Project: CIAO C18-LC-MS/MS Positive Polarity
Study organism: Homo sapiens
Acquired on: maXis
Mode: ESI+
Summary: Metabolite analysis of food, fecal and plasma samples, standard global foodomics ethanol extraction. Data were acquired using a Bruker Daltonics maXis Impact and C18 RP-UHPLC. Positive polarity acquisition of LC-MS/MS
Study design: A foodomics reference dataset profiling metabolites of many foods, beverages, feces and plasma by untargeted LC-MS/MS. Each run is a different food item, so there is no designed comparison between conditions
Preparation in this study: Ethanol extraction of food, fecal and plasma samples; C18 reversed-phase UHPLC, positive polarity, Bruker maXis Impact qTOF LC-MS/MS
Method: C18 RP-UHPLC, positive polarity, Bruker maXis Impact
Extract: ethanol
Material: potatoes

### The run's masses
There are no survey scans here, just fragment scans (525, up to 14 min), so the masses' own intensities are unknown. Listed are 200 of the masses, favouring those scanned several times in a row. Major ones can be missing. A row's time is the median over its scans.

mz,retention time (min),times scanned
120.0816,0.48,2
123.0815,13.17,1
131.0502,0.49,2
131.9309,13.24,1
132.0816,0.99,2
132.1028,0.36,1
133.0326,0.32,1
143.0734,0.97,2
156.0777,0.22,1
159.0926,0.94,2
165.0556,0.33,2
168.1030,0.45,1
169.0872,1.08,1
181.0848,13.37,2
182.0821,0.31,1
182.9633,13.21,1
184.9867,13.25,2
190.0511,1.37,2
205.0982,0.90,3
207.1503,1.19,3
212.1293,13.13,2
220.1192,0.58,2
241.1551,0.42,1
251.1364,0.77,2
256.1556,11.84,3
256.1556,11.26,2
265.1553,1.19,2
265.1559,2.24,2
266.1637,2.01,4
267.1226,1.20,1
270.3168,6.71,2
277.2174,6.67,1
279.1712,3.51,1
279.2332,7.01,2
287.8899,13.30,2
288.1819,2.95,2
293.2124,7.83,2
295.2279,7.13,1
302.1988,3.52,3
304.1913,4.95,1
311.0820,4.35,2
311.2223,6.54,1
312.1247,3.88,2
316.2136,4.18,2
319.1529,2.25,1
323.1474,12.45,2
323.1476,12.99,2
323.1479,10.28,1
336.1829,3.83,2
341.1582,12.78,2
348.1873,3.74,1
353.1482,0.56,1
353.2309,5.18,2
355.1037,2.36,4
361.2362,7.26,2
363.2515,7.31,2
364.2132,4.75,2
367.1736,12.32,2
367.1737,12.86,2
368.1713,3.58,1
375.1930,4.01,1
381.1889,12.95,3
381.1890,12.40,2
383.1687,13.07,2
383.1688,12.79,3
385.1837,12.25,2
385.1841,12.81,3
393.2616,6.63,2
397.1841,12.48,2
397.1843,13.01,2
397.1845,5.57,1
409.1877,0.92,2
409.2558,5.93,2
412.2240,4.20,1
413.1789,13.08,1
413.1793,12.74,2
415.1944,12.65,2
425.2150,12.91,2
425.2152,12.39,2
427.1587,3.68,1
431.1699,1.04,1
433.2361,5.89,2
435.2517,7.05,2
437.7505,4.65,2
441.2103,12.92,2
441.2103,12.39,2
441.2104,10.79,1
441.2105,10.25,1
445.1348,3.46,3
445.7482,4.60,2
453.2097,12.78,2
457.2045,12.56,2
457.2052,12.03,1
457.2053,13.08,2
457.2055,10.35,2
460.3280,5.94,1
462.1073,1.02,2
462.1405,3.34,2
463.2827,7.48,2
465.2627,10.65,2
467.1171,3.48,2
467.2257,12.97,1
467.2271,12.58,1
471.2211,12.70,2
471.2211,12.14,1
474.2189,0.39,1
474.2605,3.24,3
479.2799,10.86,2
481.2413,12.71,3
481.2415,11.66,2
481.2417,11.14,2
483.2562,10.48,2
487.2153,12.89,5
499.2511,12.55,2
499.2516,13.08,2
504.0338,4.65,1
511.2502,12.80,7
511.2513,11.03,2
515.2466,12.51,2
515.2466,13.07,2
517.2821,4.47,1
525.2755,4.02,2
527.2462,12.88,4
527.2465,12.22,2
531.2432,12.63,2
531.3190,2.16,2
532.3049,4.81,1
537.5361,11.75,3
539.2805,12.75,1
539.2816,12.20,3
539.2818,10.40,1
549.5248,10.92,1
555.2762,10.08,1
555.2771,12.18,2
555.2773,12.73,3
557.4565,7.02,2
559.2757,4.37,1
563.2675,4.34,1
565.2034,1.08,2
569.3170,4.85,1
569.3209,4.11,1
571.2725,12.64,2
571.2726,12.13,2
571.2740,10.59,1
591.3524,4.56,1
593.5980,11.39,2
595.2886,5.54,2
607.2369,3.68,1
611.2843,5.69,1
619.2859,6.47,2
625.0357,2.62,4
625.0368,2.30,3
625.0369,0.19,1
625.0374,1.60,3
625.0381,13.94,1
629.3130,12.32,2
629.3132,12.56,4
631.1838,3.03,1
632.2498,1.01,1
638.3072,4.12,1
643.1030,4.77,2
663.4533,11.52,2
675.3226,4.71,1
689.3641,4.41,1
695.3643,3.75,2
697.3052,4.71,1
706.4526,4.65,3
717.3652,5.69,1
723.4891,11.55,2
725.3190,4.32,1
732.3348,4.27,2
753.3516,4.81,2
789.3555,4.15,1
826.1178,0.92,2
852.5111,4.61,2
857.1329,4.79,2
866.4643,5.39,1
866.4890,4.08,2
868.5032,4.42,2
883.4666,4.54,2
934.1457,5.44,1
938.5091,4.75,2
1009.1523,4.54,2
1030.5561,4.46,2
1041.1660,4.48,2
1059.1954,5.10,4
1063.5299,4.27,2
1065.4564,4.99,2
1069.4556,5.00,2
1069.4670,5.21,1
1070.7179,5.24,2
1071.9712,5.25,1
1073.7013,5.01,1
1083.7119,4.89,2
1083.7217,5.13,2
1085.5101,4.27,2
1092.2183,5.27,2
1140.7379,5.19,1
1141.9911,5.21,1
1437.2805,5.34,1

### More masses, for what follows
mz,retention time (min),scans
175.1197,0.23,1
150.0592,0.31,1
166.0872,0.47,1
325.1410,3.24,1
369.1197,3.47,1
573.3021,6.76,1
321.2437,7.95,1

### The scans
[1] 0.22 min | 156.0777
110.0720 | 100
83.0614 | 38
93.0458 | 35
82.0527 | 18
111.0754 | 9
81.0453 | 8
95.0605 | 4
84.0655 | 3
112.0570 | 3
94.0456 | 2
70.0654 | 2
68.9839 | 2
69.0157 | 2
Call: Level 2: histidine | C6H9N3O2 | [M+H]+ | NC(Cc1cnc[nH]1)C(=O)O. Belongs to Organic acids and derivatives / Carboxylic acids and derivatives.
Annotated peaks:
- m/z 81.0453 C4H5N2+ (piece *Cc1cnc[nH]1)
- m/z 83.0614 C4H7N2+ (piece *Cc1cnc[nH]1)
- m/z 93.0458 C5H5N2+ (CH5NO2 lost)
- m/z 95.0605 C5H7N2+ (CH3NO2 lost)
- m/z 110.0720 C5H8N3+ histidine immonium

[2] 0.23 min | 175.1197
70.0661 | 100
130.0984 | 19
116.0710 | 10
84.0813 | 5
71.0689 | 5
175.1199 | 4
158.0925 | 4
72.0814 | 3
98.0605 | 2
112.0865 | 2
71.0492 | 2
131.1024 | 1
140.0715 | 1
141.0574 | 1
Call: Likely Arginine, NC(N)=NCCCC(N)C(=O)O (C6H14N4O2, [M+H]+). Class: Carboxylic acids and derivatives.
Annotated peaks:
- m/z 70.0661 C4H8N+
- m/z 84.0813 C5H10N+ (CH5N3O2 lost)
- m/z 116.0710 C5H10NO2+ (piece *CCCC(N)C(=O)O)
- m/z 130.0984 C5H12N3O+ (CH3NO lost)
- m/z 175.1199 C6H15N4O2+ (precursor)
Possible structures for C6H14N4O2 [M+H]+ (probability):
- Arginine, NC(N)=NCCCC(N)C(=O)O 85%
- none of these 15%

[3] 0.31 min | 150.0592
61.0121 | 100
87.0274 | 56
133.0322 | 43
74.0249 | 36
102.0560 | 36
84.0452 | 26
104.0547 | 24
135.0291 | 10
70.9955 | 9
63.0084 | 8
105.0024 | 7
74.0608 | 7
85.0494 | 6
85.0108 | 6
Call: Best structure, with high confidence: Methionine, CSCCC(N)C(=O)O (C5H11NO2S, [M+H]+). Class: Carboxylic acids and derivatives.
Annotated peaks:
- m/z 61.0121 C2H5S+ (C3H7NO2 lost)
- m/z 70.9955 C3H3S+
- m/z 74.0249 C2H4NO2+ (C3H8S lost)
- m/z 74.0608 C3H8NO+ (C2H4OS lost)
- m/z 84.0452 C4H6NO+
- m/z 85.0108 C4H5S+
- m/z 87.0274 C4H7S+ (CH5NO2 lost)
- m/z 102.0560 C4H8NO2+ (CH4S lost)
- m/z 133.0322 C5H9O2S+ (NH3 lost)
Possible structures for C5H11NO2S [M+H]+ (probability):
- Methionine, CSCCC(N)C(=O)O 96%
- none of these 4%

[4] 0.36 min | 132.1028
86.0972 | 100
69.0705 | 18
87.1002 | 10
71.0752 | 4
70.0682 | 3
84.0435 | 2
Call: Tentatively Leucine, CC(C)CC(N)C(=O)O or a related isomer (C6H13NO2, [M+H]+). Class: Carboxylic acids and derivatives.
Annotated peaks:
- m/z 69.0705 C5H9+ (CH5NO2 lost)
- m/z 86.0972 C5H12N+ (CH2O2 lost)

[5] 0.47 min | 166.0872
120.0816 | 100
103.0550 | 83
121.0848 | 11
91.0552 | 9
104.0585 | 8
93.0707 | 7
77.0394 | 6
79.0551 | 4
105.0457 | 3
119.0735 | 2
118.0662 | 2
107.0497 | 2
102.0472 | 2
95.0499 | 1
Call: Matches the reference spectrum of Phenylalanine. Formula C9H11NO2, ion [M+H]+, structure O=C(O)C(N)Cc1ccccc1.
Annotated peaks:
- m/z 79.0551 C6H7+ (piece *c1ccccc1)
- m/z 91.0552 C7H7+ benzyl/tropylium
- m/z 93.0707 C7H9+ (piece *Cc1ccccc1)
- m/z 95.0499 C6H7O+ (C3H5NO lost)
- m/z 103.0550 C8H7+ (CH5NO2 lost)
- m/z 107.0497 C7H7O+ (C2H5NO lost)
- m/z 118.0662 C8H8N+ (CH4O2 lost)
- m/z 120.0816 C8H10N+ phenylalanine immonium

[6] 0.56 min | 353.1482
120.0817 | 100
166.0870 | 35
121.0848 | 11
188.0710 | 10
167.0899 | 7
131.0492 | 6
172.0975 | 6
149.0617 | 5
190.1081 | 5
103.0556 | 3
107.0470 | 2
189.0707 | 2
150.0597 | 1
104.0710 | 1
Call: Likely Phenylalanine, NC(Cc1ccccc1)C(=O)O (C9H11NO2, [2M+Na]+). Another ion of the same compound would help confirm this.
Annotated peaks:
- m/z 120.0817 C8H10N+ phenylalanine immonium
- m/z 131.0492 C9H7O+
- m/z 149.0617 C9H9O2+ (piece *C(Cc1ccccc1)C(=O)O)
- m/z 166.0870 C9H12NO2+
- m/z 172.0975 C8H14NO3+
- m/z 188.0710 C11H10NO2+
- m/z 190.1081 C8H16NO4+

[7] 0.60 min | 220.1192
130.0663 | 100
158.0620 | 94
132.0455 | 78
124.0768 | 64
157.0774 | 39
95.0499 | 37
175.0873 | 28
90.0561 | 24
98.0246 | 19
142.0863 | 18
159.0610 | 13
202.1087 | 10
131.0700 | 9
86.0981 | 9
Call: Likely pantothenic acid, CC(C)(CO)C(O)C(=O)NCCC(=O)O (C9H17NO5, [M+H]+). Class: Organooxygen compounds.
Annotated peaks:
- m/z 90.0561 C3H8NO2+
- m/z 95.0499 C6H7O+
- m/z 98.0246 C4H4NO2+
- m/z 124.0768 C7H10NO+
- m/z 130.0663 C9H8N+
- m/z 132.0455 C8H6NO+
- m/z 202.1087 C9H16NO4+ (H2O lost)
Possible structures for C9H17NO5 [M+H]+ (probability):
- pantothenic acid, CC(C)(CO)C(O)C(=O)NCCC(=O)O 81%
- 3-[(3,5-dihydroxy-3-methylpentanoyl)amino]propanoic acid, CC(O)(CCO)CC(=O)NCCC(=O)O 3%
- none of these 16%

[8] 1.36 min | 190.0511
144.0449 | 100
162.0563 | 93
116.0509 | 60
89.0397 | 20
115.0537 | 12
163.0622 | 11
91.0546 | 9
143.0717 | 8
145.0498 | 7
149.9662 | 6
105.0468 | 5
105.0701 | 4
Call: Formula C10H7NO3, ion [M+H]+. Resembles Kynurenic acid (O=C(O)c1cc(O)c2ccccc2n1) but not peak for peak; possibly an isomer. (Quinolines and derivatives).
Annotated peaks:
- m/z 89.0397 C7H5+
- m/z 116.0509 C8H6N+ (C2H2O3 lost)
- m/z 144.0449 C9H6NO+ (CH2O2 lost)
- m/z 162.0563 C9H8NO2+ (CO lost)

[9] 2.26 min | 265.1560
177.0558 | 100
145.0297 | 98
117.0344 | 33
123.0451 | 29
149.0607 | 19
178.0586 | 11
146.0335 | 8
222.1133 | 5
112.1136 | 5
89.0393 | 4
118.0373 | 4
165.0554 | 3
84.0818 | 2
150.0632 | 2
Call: Tentative: Feruloylputrescine (C14H20N2O3, [M+H]+), COc1cc(C=CC(=O)NCCCCN)ccc1O, or a close isomer. Compound class: Phenylpropanoids and polyketides > Cinnamic acids and derivatives.
Annotated peaks:
- m/z 89.0393 C7H5+
- m/z 117.0344 C8H5O+
- m/z 145.0297 C9H5O2+
- m/z 149.0607 C9H9O2+
- m/z 177.0558 C10H9O3+ (C4H12N2 lost)

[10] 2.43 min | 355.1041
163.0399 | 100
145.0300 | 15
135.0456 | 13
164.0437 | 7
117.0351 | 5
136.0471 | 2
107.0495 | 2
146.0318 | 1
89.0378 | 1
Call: [M+H]+, C16H18O9, C(=CC(=O)OC1CC(O)(C(=O)O)CC(O)C1O)c1ccc(O)c(O)c1, Chlorogenic Acid [level 2] Could also be Cryptochlorogenic acid (O=C(C=Cc1ccc(O)c(O)c1)OC1C(O)CC(O)(C(=O)O)CC1O).
Annotated peaks:
- m/z 117.0351 C8H5O+
- m/z 135.0456 C8H7O2+
- m/z 145.0300 C9H5O2+
- m/z 163.0399 C9H7O3+

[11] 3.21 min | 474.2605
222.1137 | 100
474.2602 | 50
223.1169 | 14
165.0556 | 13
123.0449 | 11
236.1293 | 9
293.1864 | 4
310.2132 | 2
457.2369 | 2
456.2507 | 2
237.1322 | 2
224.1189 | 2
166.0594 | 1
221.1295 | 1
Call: Likely Di-dihydrocaffeoyl spermidine, O=C(CCc1ccc(O)c(O)c1)NCCCCNCCCNC(=O)CCc1ccc(O)c(O)c1 (C25H35N3O6, [M+H]+). Class: Phenols.
Annotated peaks:
- m/z 165.0556 C9H9O3+ (piece *C(=O)CCc1ccc(O)c(O)c1)
- m/z 222.1137 C12H16NO3+ (piece *CCCNC(=O)CCc1ccc(O)c(O)c1)
- m/z 236.1293 C13H18NO3+ (piece *CCCCNC(=O)CCc1ccc(O)c(O)c1)
- m/z 474.2602 C25H36N3O6+ (precursor)
Possible structures for C25H35N3O6 [M+H]+ (probability):
- Di-dihydrocaffeoyl spermidine, O=C(CCc1ccc(O)c(O)c1)NCCCCNCCCNC(=O)CCc1ccc(O)c(O)c1 81%
- NCCCCN(CCCNC(=O)CCc1ccc(O)c(O)c1)C(=O)CCc1ccc(O)c(O)c1 6%
- NCCCNCCCCN(C(=O)CCc1ccc(O)c(O)c1)C(=O)CCc1ccc(O)c(O)c1 3%
- NCCCN(CCCCNC(=O)CCc1ccc(O)c(O)c1)C(=O)CCc1ccc(O)c(O)c1 3%
- none of these 7%

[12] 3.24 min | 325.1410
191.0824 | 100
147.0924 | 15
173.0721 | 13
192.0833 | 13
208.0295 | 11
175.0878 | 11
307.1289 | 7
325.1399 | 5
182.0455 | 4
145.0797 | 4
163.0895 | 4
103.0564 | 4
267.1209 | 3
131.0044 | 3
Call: Likely Quinoxalinedione + 2Methyl +, Cc1cc2[nH]c(=O)c(=O)n(CC(O)C(O)C(O)CO)c2cc1C (C15H20N2O6, [M+H]+). Class: Diazanaphthalenes.
Annotated peaks:
- m/z 147.0924 C9H11N2+
- m/z 173.0721 C10H9N2O+
- m/z 175.0878 C10H11N2O+
- m/z 182.0455 C8H8NO4+
- m/z 191.0824 C10H11N2O2+ (piece *n1c(=O)c(=O)[nH]c2cc(C)c(C)cc21)
- m/z 325.1399 C15H21N2O6+ (precursor)
Possible structures for C15H20N2O6 [M+H]+ (probability):
- Quinoxalinedione + 2Methyl +, Cc1cc2[nH]c(=O)c(=O)n(CC(O)C(O)C(O)CO)c2cc1C 78%
- Cc1cc2[nH]c(=O)c(=O)[nH]c2c(CC(O)C(O)C(O)CO)c1C 5%
- none of these 17%

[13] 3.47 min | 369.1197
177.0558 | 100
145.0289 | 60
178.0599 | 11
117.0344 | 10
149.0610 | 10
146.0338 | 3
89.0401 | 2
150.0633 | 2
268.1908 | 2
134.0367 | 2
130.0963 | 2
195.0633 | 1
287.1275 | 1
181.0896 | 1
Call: [M+H]+ of C17H20O9; best candidate, uncertain: 3-O-Feruloylquinic acid, COc1cc(C=CC(=O)OC2CC(O)(C(=O)O)CC(O)C2O)ccc1O.
Annotated peaks:
- m/z 117.0344 C8H5O+
- m/z 145.0289 C9H5O2+
- m/z 149.0610 C9H9O2+
- m/z 177.0558 C10H9O3+
Possible structures for C17H20O9 [M+H]+ (probability):
- 3-O-Feruloylquinic acid, COc1cc(C=CC(=O)OC2CC(O)(C(=O)O)CC(O)C2O)ccc1O 68%
- COc1ccc(C=CC(=O)OC2CC(O)(C(=O)O)CC(O)C2O)cc1O 8%
- 4-Feruloylquinic acid, COc1cc(C=CC(=O)OC2C(O)CC(O)(C(=O)O)CC2O)ccc1O 4%
- none of these 20%

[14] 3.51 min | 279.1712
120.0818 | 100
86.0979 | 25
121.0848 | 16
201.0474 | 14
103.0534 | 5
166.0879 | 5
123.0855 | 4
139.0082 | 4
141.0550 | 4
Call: Tentatively H-Phe-Leu-OH, CC(C)CC(NC(=O)C(N)Cc1ccccc1)C(=O)O or a related isomer (C15H22N2O3, [M+H]+). Class: Carboxylic acids and derivatives.
Annotated peaks:
- m/z 86.0979 C5H12N+
- m/z 120.0818 C8H10N+
- m/z 166.0879 C9H12NO2+

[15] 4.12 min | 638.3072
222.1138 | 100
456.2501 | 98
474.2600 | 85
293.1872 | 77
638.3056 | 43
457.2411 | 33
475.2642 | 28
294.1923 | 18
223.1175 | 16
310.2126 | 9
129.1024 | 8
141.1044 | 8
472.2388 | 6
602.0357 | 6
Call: [M+H]+ of C34H43N3O9; best candidate, uncertain: O=C(CCc1ccc(O)c(O)c1)NCCCCN(CCCNC(=O)CCc1ccc(O)c(O)c1)C(=O)CCc1ccc(O)c(O)c1.
Annotated peaks:
- m/z 129.1024 C6H13N2O+
- m/z 222.1138 C12H16NO3+
- m/z 293.1872 C16H25N2O3+
- m/z 456.2501 C22H36N2O8+•
- m/z 457.2411 C30H33O4+
- m/z 638.3056 C34H44N3O9+ (precursor)
Possible structures for C34H43N3O9 [M+H]+ (probability):
- O=C(CCc1ccc(O)c(O)c1)NCCCCN(CCCNC(=O)CCc1ccc(O)c(O)c1)C(=O)CCc1ccc(O)c(O)c1 57%
- none of these 43%

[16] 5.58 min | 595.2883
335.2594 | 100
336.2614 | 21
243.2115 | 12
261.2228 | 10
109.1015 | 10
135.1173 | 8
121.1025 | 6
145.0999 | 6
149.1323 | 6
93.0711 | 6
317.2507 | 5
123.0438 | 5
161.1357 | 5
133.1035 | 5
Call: Probably LPI 18:3, C27H47O12P, as [M+H]+.
Annotated peaks:
- m/z 93.0711 C7H9+
- m/z 109.1015 C8H13+
- m/z 121.1025 C9H13+
- m/z 135.1173 C10H15+
- m/z 243.2115 C18H27+
- m/z 261.2228 C18H29O+
- m/z 317.2507 C21H33O2+
- m/z 335.2594 C21H35O3+

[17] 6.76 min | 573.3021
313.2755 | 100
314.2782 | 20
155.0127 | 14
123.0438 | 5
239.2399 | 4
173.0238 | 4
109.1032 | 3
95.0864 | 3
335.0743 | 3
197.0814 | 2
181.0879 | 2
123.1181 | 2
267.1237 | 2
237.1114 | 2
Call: Probably LPI 16:0, C25H49O12P, as [M+H]+.
Annotated peaks:
- m/z 239.2399 C16H31O+
- m/z 313.2755 C19H37O3+

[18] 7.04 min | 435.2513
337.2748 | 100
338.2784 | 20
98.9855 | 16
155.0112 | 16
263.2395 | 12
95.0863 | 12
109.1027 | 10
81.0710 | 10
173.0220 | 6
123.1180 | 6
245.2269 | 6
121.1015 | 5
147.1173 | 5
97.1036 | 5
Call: Tentatively the lipid LPA 18:2 (C21H39O7P, [M+H]+).
Annotated peaks:
- m/z 81.0710 C6H9+
- m/z 95.0863 C7H11+
- m/z 98.9855 H4O4P+
- m/z 109.1027 C8H13+
- m/z 121.1015 C9H13+
- m/z 123.1180 C9H15+
- m/z 147.1173 C11H15+
- m/z 155.0112 C3H8O5P+
- m/z 173.0220 C3H10O6P+
- m/z 245.2269 C18H29+
- m/z 263.2395 C18H31O+
- m/z 337.2748 C21H37O3+ (H3PO4 lost)

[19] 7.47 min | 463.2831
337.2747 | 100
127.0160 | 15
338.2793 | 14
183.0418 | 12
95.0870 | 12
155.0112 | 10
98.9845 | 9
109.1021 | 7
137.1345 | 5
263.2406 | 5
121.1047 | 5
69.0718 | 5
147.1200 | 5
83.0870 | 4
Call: Tentatively CCCCCC=CCC=CCCCCCCCC(=O)OCC(O)COP(=O)(O)OCC or a related isomer (C23H43O7P, [M+H]+). Class: Glycerophospholipids.
Annotated peaks:
- m/z 83.0870 C6H11+
- m/z 95.0870 C7H11+
- m/z 98.9845 H4O4P+
- m/z 109.1021 C8H13+
- m/z 127.0160 C2H8O4P+
- m/z 137.1345 C10H17+
- m/z 155.0112 C3H8O5P+
- m/z 337.2747 C21H37O3+
Possible structures for C23H43O7P [M+H]+ (probability):
- CCCCCC=CCC=CCCCCCCCC(=O)OCC(O)COP(=O)(O)OCC 41%
- CCCCCC=CCC=CCCCCCCCC(=O)OC(CO)COP(=O)(O)OCC (in silico) 5%
- none of these 54%

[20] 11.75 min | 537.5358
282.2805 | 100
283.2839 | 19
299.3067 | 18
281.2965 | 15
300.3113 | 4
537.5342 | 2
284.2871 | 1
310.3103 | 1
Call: Tentatively N-[2-(hexadecanoylamino)ethyl]hexadecanamide, CCCCCCCCCCCCCCCC(=O)NCCNC(=O)CCCCCCCCCCCCCCC or a related isomer (C34H68N2O2, [M+H]+). Class: Fatty Acyls.
Annotated peaks:
- m/z 281.2965 C18H37N2+
- m/z 282.2805 C18H36NO+
- m/z 299.3067 C18H39N2O+
- m/z 537.5342 C34H69N2O2+ (precursor)

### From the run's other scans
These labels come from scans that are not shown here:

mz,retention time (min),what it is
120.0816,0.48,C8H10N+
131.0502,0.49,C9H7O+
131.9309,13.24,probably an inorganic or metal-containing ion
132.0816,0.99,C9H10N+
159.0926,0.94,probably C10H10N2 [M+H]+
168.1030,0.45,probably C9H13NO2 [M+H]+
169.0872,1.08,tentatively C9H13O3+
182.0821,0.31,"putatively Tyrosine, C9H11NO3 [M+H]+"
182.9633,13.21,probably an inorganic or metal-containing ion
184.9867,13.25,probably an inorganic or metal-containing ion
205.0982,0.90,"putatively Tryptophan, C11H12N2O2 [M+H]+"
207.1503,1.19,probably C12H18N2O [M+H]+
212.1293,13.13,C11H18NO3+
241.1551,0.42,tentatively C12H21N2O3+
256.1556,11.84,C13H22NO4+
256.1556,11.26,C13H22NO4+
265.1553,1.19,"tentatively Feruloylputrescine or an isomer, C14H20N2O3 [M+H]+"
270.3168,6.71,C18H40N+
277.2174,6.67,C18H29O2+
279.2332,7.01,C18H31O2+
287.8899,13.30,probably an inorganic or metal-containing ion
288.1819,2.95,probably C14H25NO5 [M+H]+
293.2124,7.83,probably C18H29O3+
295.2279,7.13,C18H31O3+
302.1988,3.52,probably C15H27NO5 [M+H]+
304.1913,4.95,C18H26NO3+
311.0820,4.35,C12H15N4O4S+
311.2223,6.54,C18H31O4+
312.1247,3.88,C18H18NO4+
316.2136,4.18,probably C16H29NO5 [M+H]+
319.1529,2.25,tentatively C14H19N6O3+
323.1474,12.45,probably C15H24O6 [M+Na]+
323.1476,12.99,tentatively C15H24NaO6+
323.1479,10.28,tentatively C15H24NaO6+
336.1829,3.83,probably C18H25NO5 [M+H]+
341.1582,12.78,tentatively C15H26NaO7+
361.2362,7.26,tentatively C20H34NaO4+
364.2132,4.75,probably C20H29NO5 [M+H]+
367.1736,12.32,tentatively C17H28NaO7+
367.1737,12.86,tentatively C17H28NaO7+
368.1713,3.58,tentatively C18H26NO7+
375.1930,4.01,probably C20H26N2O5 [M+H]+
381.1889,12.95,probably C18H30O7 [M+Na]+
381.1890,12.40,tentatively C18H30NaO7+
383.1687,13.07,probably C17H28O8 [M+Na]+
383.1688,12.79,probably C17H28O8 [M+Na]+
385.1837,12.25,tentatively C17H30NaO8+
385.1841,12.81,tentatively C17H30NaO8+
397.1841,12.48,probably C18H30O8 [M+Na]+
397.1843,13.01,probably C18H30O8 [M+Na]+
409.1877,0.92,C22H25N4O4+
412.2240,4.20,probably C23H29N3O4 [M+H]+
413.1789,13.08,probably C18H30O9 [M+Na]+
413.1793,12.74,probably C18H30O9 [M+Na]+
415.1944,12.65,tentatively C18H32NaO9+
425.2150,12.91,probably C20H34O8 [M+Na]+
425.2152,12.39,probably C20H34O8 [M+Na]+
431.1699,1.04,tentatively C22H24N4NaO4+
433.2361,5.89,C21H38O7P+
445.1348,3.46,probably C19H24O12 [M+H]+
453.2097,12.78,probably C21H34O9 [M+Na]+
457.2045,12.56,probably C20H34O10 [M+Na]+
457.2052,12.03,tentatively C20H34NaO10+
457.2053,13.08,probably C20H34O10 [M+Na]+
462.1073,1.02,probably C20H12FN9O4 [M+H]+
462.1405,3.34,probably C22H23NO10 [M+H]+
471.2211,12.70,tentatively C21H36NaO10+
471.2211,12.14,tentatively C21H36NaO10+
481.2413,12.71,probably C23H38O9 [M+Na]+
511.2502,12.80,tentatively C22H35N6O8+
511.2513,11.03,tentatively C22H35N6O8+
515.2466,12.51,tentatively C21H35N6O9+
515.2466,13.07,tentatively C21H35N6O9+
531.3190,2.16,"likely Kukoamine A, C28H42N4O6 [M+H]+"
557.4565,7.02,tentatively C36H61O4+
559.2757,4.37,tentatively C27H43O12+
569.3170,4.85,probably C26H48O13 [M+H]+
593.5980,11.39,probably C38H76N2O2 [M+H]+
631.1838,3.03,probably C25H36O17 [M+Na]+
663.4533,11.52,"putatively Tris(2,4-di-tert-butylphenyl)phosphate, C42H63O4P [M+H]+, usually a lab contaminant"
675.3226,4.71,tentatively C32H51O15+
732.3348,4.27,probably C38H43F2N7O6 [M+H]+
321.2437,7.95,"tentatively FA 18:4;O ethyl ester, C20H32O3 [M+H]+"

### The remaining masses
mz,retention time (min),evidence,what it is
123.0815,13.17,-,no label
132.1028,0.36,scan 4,"tentatively Leucine or an isomer, C6H13NO2 [M+H]+"
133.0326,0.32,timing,probably [M+H-NH3]+ of the molecule that gives 150.0592 (Methionine)
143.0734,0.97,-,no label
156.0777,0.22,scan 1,"putatively histidine, C6H9N3O2 [M+H]+"
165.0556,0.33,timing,probably [M+H-NH3]+ of the molecule that gives 182.0821 (putatively Tyrosine)
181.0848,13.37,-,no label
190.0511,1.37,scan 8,"tentatively Kynurenic acid or an isomer, C10H7NO3 [M+H]+"
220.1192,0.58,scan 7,"likely pantothenic acid, C9H17NO5 [M+H]+"
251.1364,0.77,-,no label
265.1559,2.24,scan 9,"tentatively Feruloylputrescine or an isomer, C14H20N2O3 [M+H]+"
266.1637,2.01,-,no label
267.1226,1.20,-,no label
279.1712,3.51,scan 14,"tentatively H-Phe-Leu-OH or an isomer, C15H22N2O3 [M+H]+"
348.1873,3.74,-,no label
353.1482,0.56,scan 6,"likely Phenylalanine, C9H11NO2 [2M+Na]+"
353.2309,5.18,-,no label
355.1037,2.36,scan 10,"putatively Chlorogenic Acid or an isomer, C16H18O9 [M+H]+"
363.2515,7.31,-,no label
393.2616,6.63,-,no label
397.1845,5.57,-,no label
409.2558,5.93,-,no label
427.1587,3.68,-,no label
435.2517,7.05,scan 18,"tentatively LPA 18:2, C21H39O7P [M+H]+"
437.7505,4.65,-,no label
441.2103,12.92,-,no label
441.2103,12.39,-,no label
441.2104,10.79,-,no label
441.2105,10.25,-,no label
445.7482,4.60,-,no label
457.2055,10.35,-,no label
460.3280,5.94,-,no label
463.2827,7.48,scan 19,"tentatively CCCCCC=CCC=CCCCCCCCC(=O)OCC(O)COP(=O)(O)OCC or an isomer, C23H43O7P [M+H]+"
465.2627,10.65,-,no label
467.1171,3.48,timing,probably [M+Na]+ of the molecule that gives 445.1348 (C19H24O12)
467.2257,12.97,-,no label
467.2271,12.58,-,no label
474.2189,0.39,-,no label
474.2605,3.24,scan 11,"likely Di-dihydrocaffeoyl spermidine, C25H35N3O6 [M+H]+"
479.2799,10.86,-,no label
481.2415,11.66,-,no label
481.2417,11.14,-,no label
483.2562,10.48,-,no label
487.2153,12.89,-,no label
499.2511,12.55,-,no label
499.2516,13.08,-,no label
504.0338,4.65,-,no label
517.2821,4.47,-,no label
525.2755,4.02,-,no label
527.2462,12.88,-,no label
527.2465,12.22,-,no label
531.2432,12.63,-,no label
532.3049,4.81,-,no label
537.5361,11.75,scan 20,"tentatively N-[2-(hexadecanoylamino)ethyl]hexadecanamide or an isomer, C34H68N2O2 [M+H]+, usually a lab contaminant"
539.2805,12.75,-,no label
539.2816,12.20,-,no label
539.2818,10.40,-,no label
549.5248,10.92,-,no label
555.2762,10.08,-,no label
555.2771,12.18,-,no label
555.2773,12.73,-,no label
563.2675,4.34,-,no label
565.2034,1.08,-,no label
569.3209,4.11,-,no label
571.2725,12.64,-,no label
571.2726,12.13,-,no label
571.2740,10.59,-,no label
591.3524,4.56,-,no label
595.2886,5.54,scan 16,"likely LPI 18:3, C27H47O12P [M+H]+"
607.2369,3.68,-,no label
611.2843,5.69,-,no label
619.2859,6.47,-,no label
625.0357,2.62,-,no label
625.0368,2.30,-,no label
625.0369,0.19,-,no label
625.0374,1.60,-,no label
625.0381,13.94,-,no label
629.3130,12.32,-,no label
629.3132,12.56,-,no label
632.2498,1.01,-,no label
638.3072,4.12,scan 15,"tentatively O=C(CCc1ccc(O)c(O)c1)NCCCCN(CCCNC(=O)CCc1ccc(O)c(O)c1)C(=O)CCc1ccc(O)c(O)c1, C34H43N3O9 [M+H]+"
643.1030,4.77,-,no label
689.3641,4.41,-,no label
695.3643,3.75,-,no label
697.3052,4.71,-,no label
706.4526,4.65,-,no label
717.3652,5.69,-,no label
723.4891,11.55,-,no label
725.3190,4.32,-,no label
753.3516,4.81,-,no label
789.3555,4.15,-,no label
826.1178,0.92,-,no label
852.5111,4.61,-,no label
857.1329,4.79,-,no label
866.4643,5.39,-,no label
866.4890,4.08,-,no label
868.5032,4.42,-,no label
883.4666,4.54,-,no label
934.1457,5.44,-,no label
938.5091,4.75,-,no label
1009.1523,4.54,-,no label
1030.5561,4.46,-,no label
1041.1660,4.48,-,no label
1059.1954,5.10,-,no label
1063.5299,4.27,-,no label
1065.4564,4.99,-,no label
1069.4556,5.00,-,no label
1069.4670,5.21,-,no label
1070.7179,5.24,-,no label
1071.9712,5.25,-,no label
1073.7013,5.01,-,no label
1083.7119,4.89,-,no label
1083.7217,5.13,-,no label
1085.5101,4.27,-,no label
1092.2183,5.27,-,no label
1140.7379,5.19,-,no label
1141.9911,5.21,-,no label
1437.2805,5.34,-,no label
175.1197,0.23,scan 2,"likely Arginine, C6H14N4O2 [M+H]+"
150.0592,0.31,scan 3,"Methionine, C5H11NO2S [M+H]+"
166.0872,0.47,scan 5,"putatively Phenylalanine, C9H11NO2 [M+H]+"
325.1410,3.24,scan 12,"likely Quinoxalinedione + 2Methyl +, C15H20N2O6 [M+H]+"
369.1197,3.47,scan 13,"tentatively 3-O-Feruloylquinic acid, C17H20O9 [M+H]+"
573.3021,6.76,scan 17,"likely LPI 16:0, C25H49O12P [M+H]+"

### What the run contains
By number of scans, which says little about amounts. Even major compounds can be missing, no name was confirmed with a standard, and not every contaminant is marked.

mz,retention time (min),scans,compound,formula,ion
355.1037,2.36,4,putatively Chlorogenic Acid or an isomer,C16H18O9,[M+H]+
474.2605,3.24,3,likely Di-dihydrocaffeoyl spermidine,C25H35N3O6,[M+H]+
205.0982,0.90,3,putatively Tryptophan,C11H12N2O2,[M+H]+
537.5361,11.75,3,"tentatively N-[2-(hexadecanoylamino)ethyl]hexadecanamide or an isomer, usually a lab contaminant",C34H68N2O2,[M+H]+
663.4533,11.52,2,"putatively Tris(2,4-di-tert-butylphenyl)phosphate, usually a lab contaminant",C42H63O4P,[M+H]+
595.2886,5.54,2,likely LPI 18:3,C27H47O12P,[M+H]+
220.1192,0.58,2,likely pantothenic acid,C9H17NO5,[M+H]+
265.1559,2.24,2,tentatively Feruloylputrescine or an isomer,C14H20N2O3,[M+H]+
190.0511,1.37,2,tentatively Kynurenic acid or an isomer,C10H7NO3,[M+H]+
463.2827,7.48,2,tentatively CCCCCC=CCC=CCCCCCCCC(=O)OCC(O)COP(=O)(O)OCC or an isomer,C23H43O7P,[M+H]+
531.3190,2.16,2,likely Kukoamine A,C28H42N4O6,[M+H]+
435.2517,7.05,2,tentatively LPA 18:2,C21H39O7P,[M+H]+
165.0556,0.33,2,putatively Tyrosine,C9H11NO3,probably [M+H-NH3]+
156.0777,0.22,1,putatively histidine,C6H9N3O2,[M+H]+
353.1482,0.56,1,likely Phenylalanine,C9H11NO2,[2M+Na]+
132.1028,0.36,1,tentatively Leucine or an isomer,C6H13NO2,[M+H]+
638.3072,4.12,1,tentatively O=C(CCc1ccc(O)c(O)c1)NCCCCN(CCCNC(=O)CCc1ccc(O)c(O)c1)C(=O)CCc1ccc(O)c(O)c1,C34H43N3O9,[M+H]+
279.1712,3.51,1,tentatively H-Phe-Leu-OH or an isomer,C15H22N2O3,[M+H]+
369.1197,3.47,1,tentatively 3-O-Feruloylquinic acid,C17H20O9,[M+H]+
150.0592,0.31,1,Methionine,C5H11NO2S,[M+H]+
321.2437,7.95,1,tentatively FA 18:4;O ethyl ester,C20H32O3,[M+H]+
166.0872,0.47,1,putatively Phenylalanine,C9H11NO2,[M+H]+
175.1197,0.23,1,likely Arginine,C6H14N4O2,[M+H]+
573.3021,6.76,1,likely LPI 16:0,C25H49O12P,[M+H]+
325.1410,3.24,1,likely Quinoxalinedione + 2Methyl +,C15H20N2O6,[M+H]+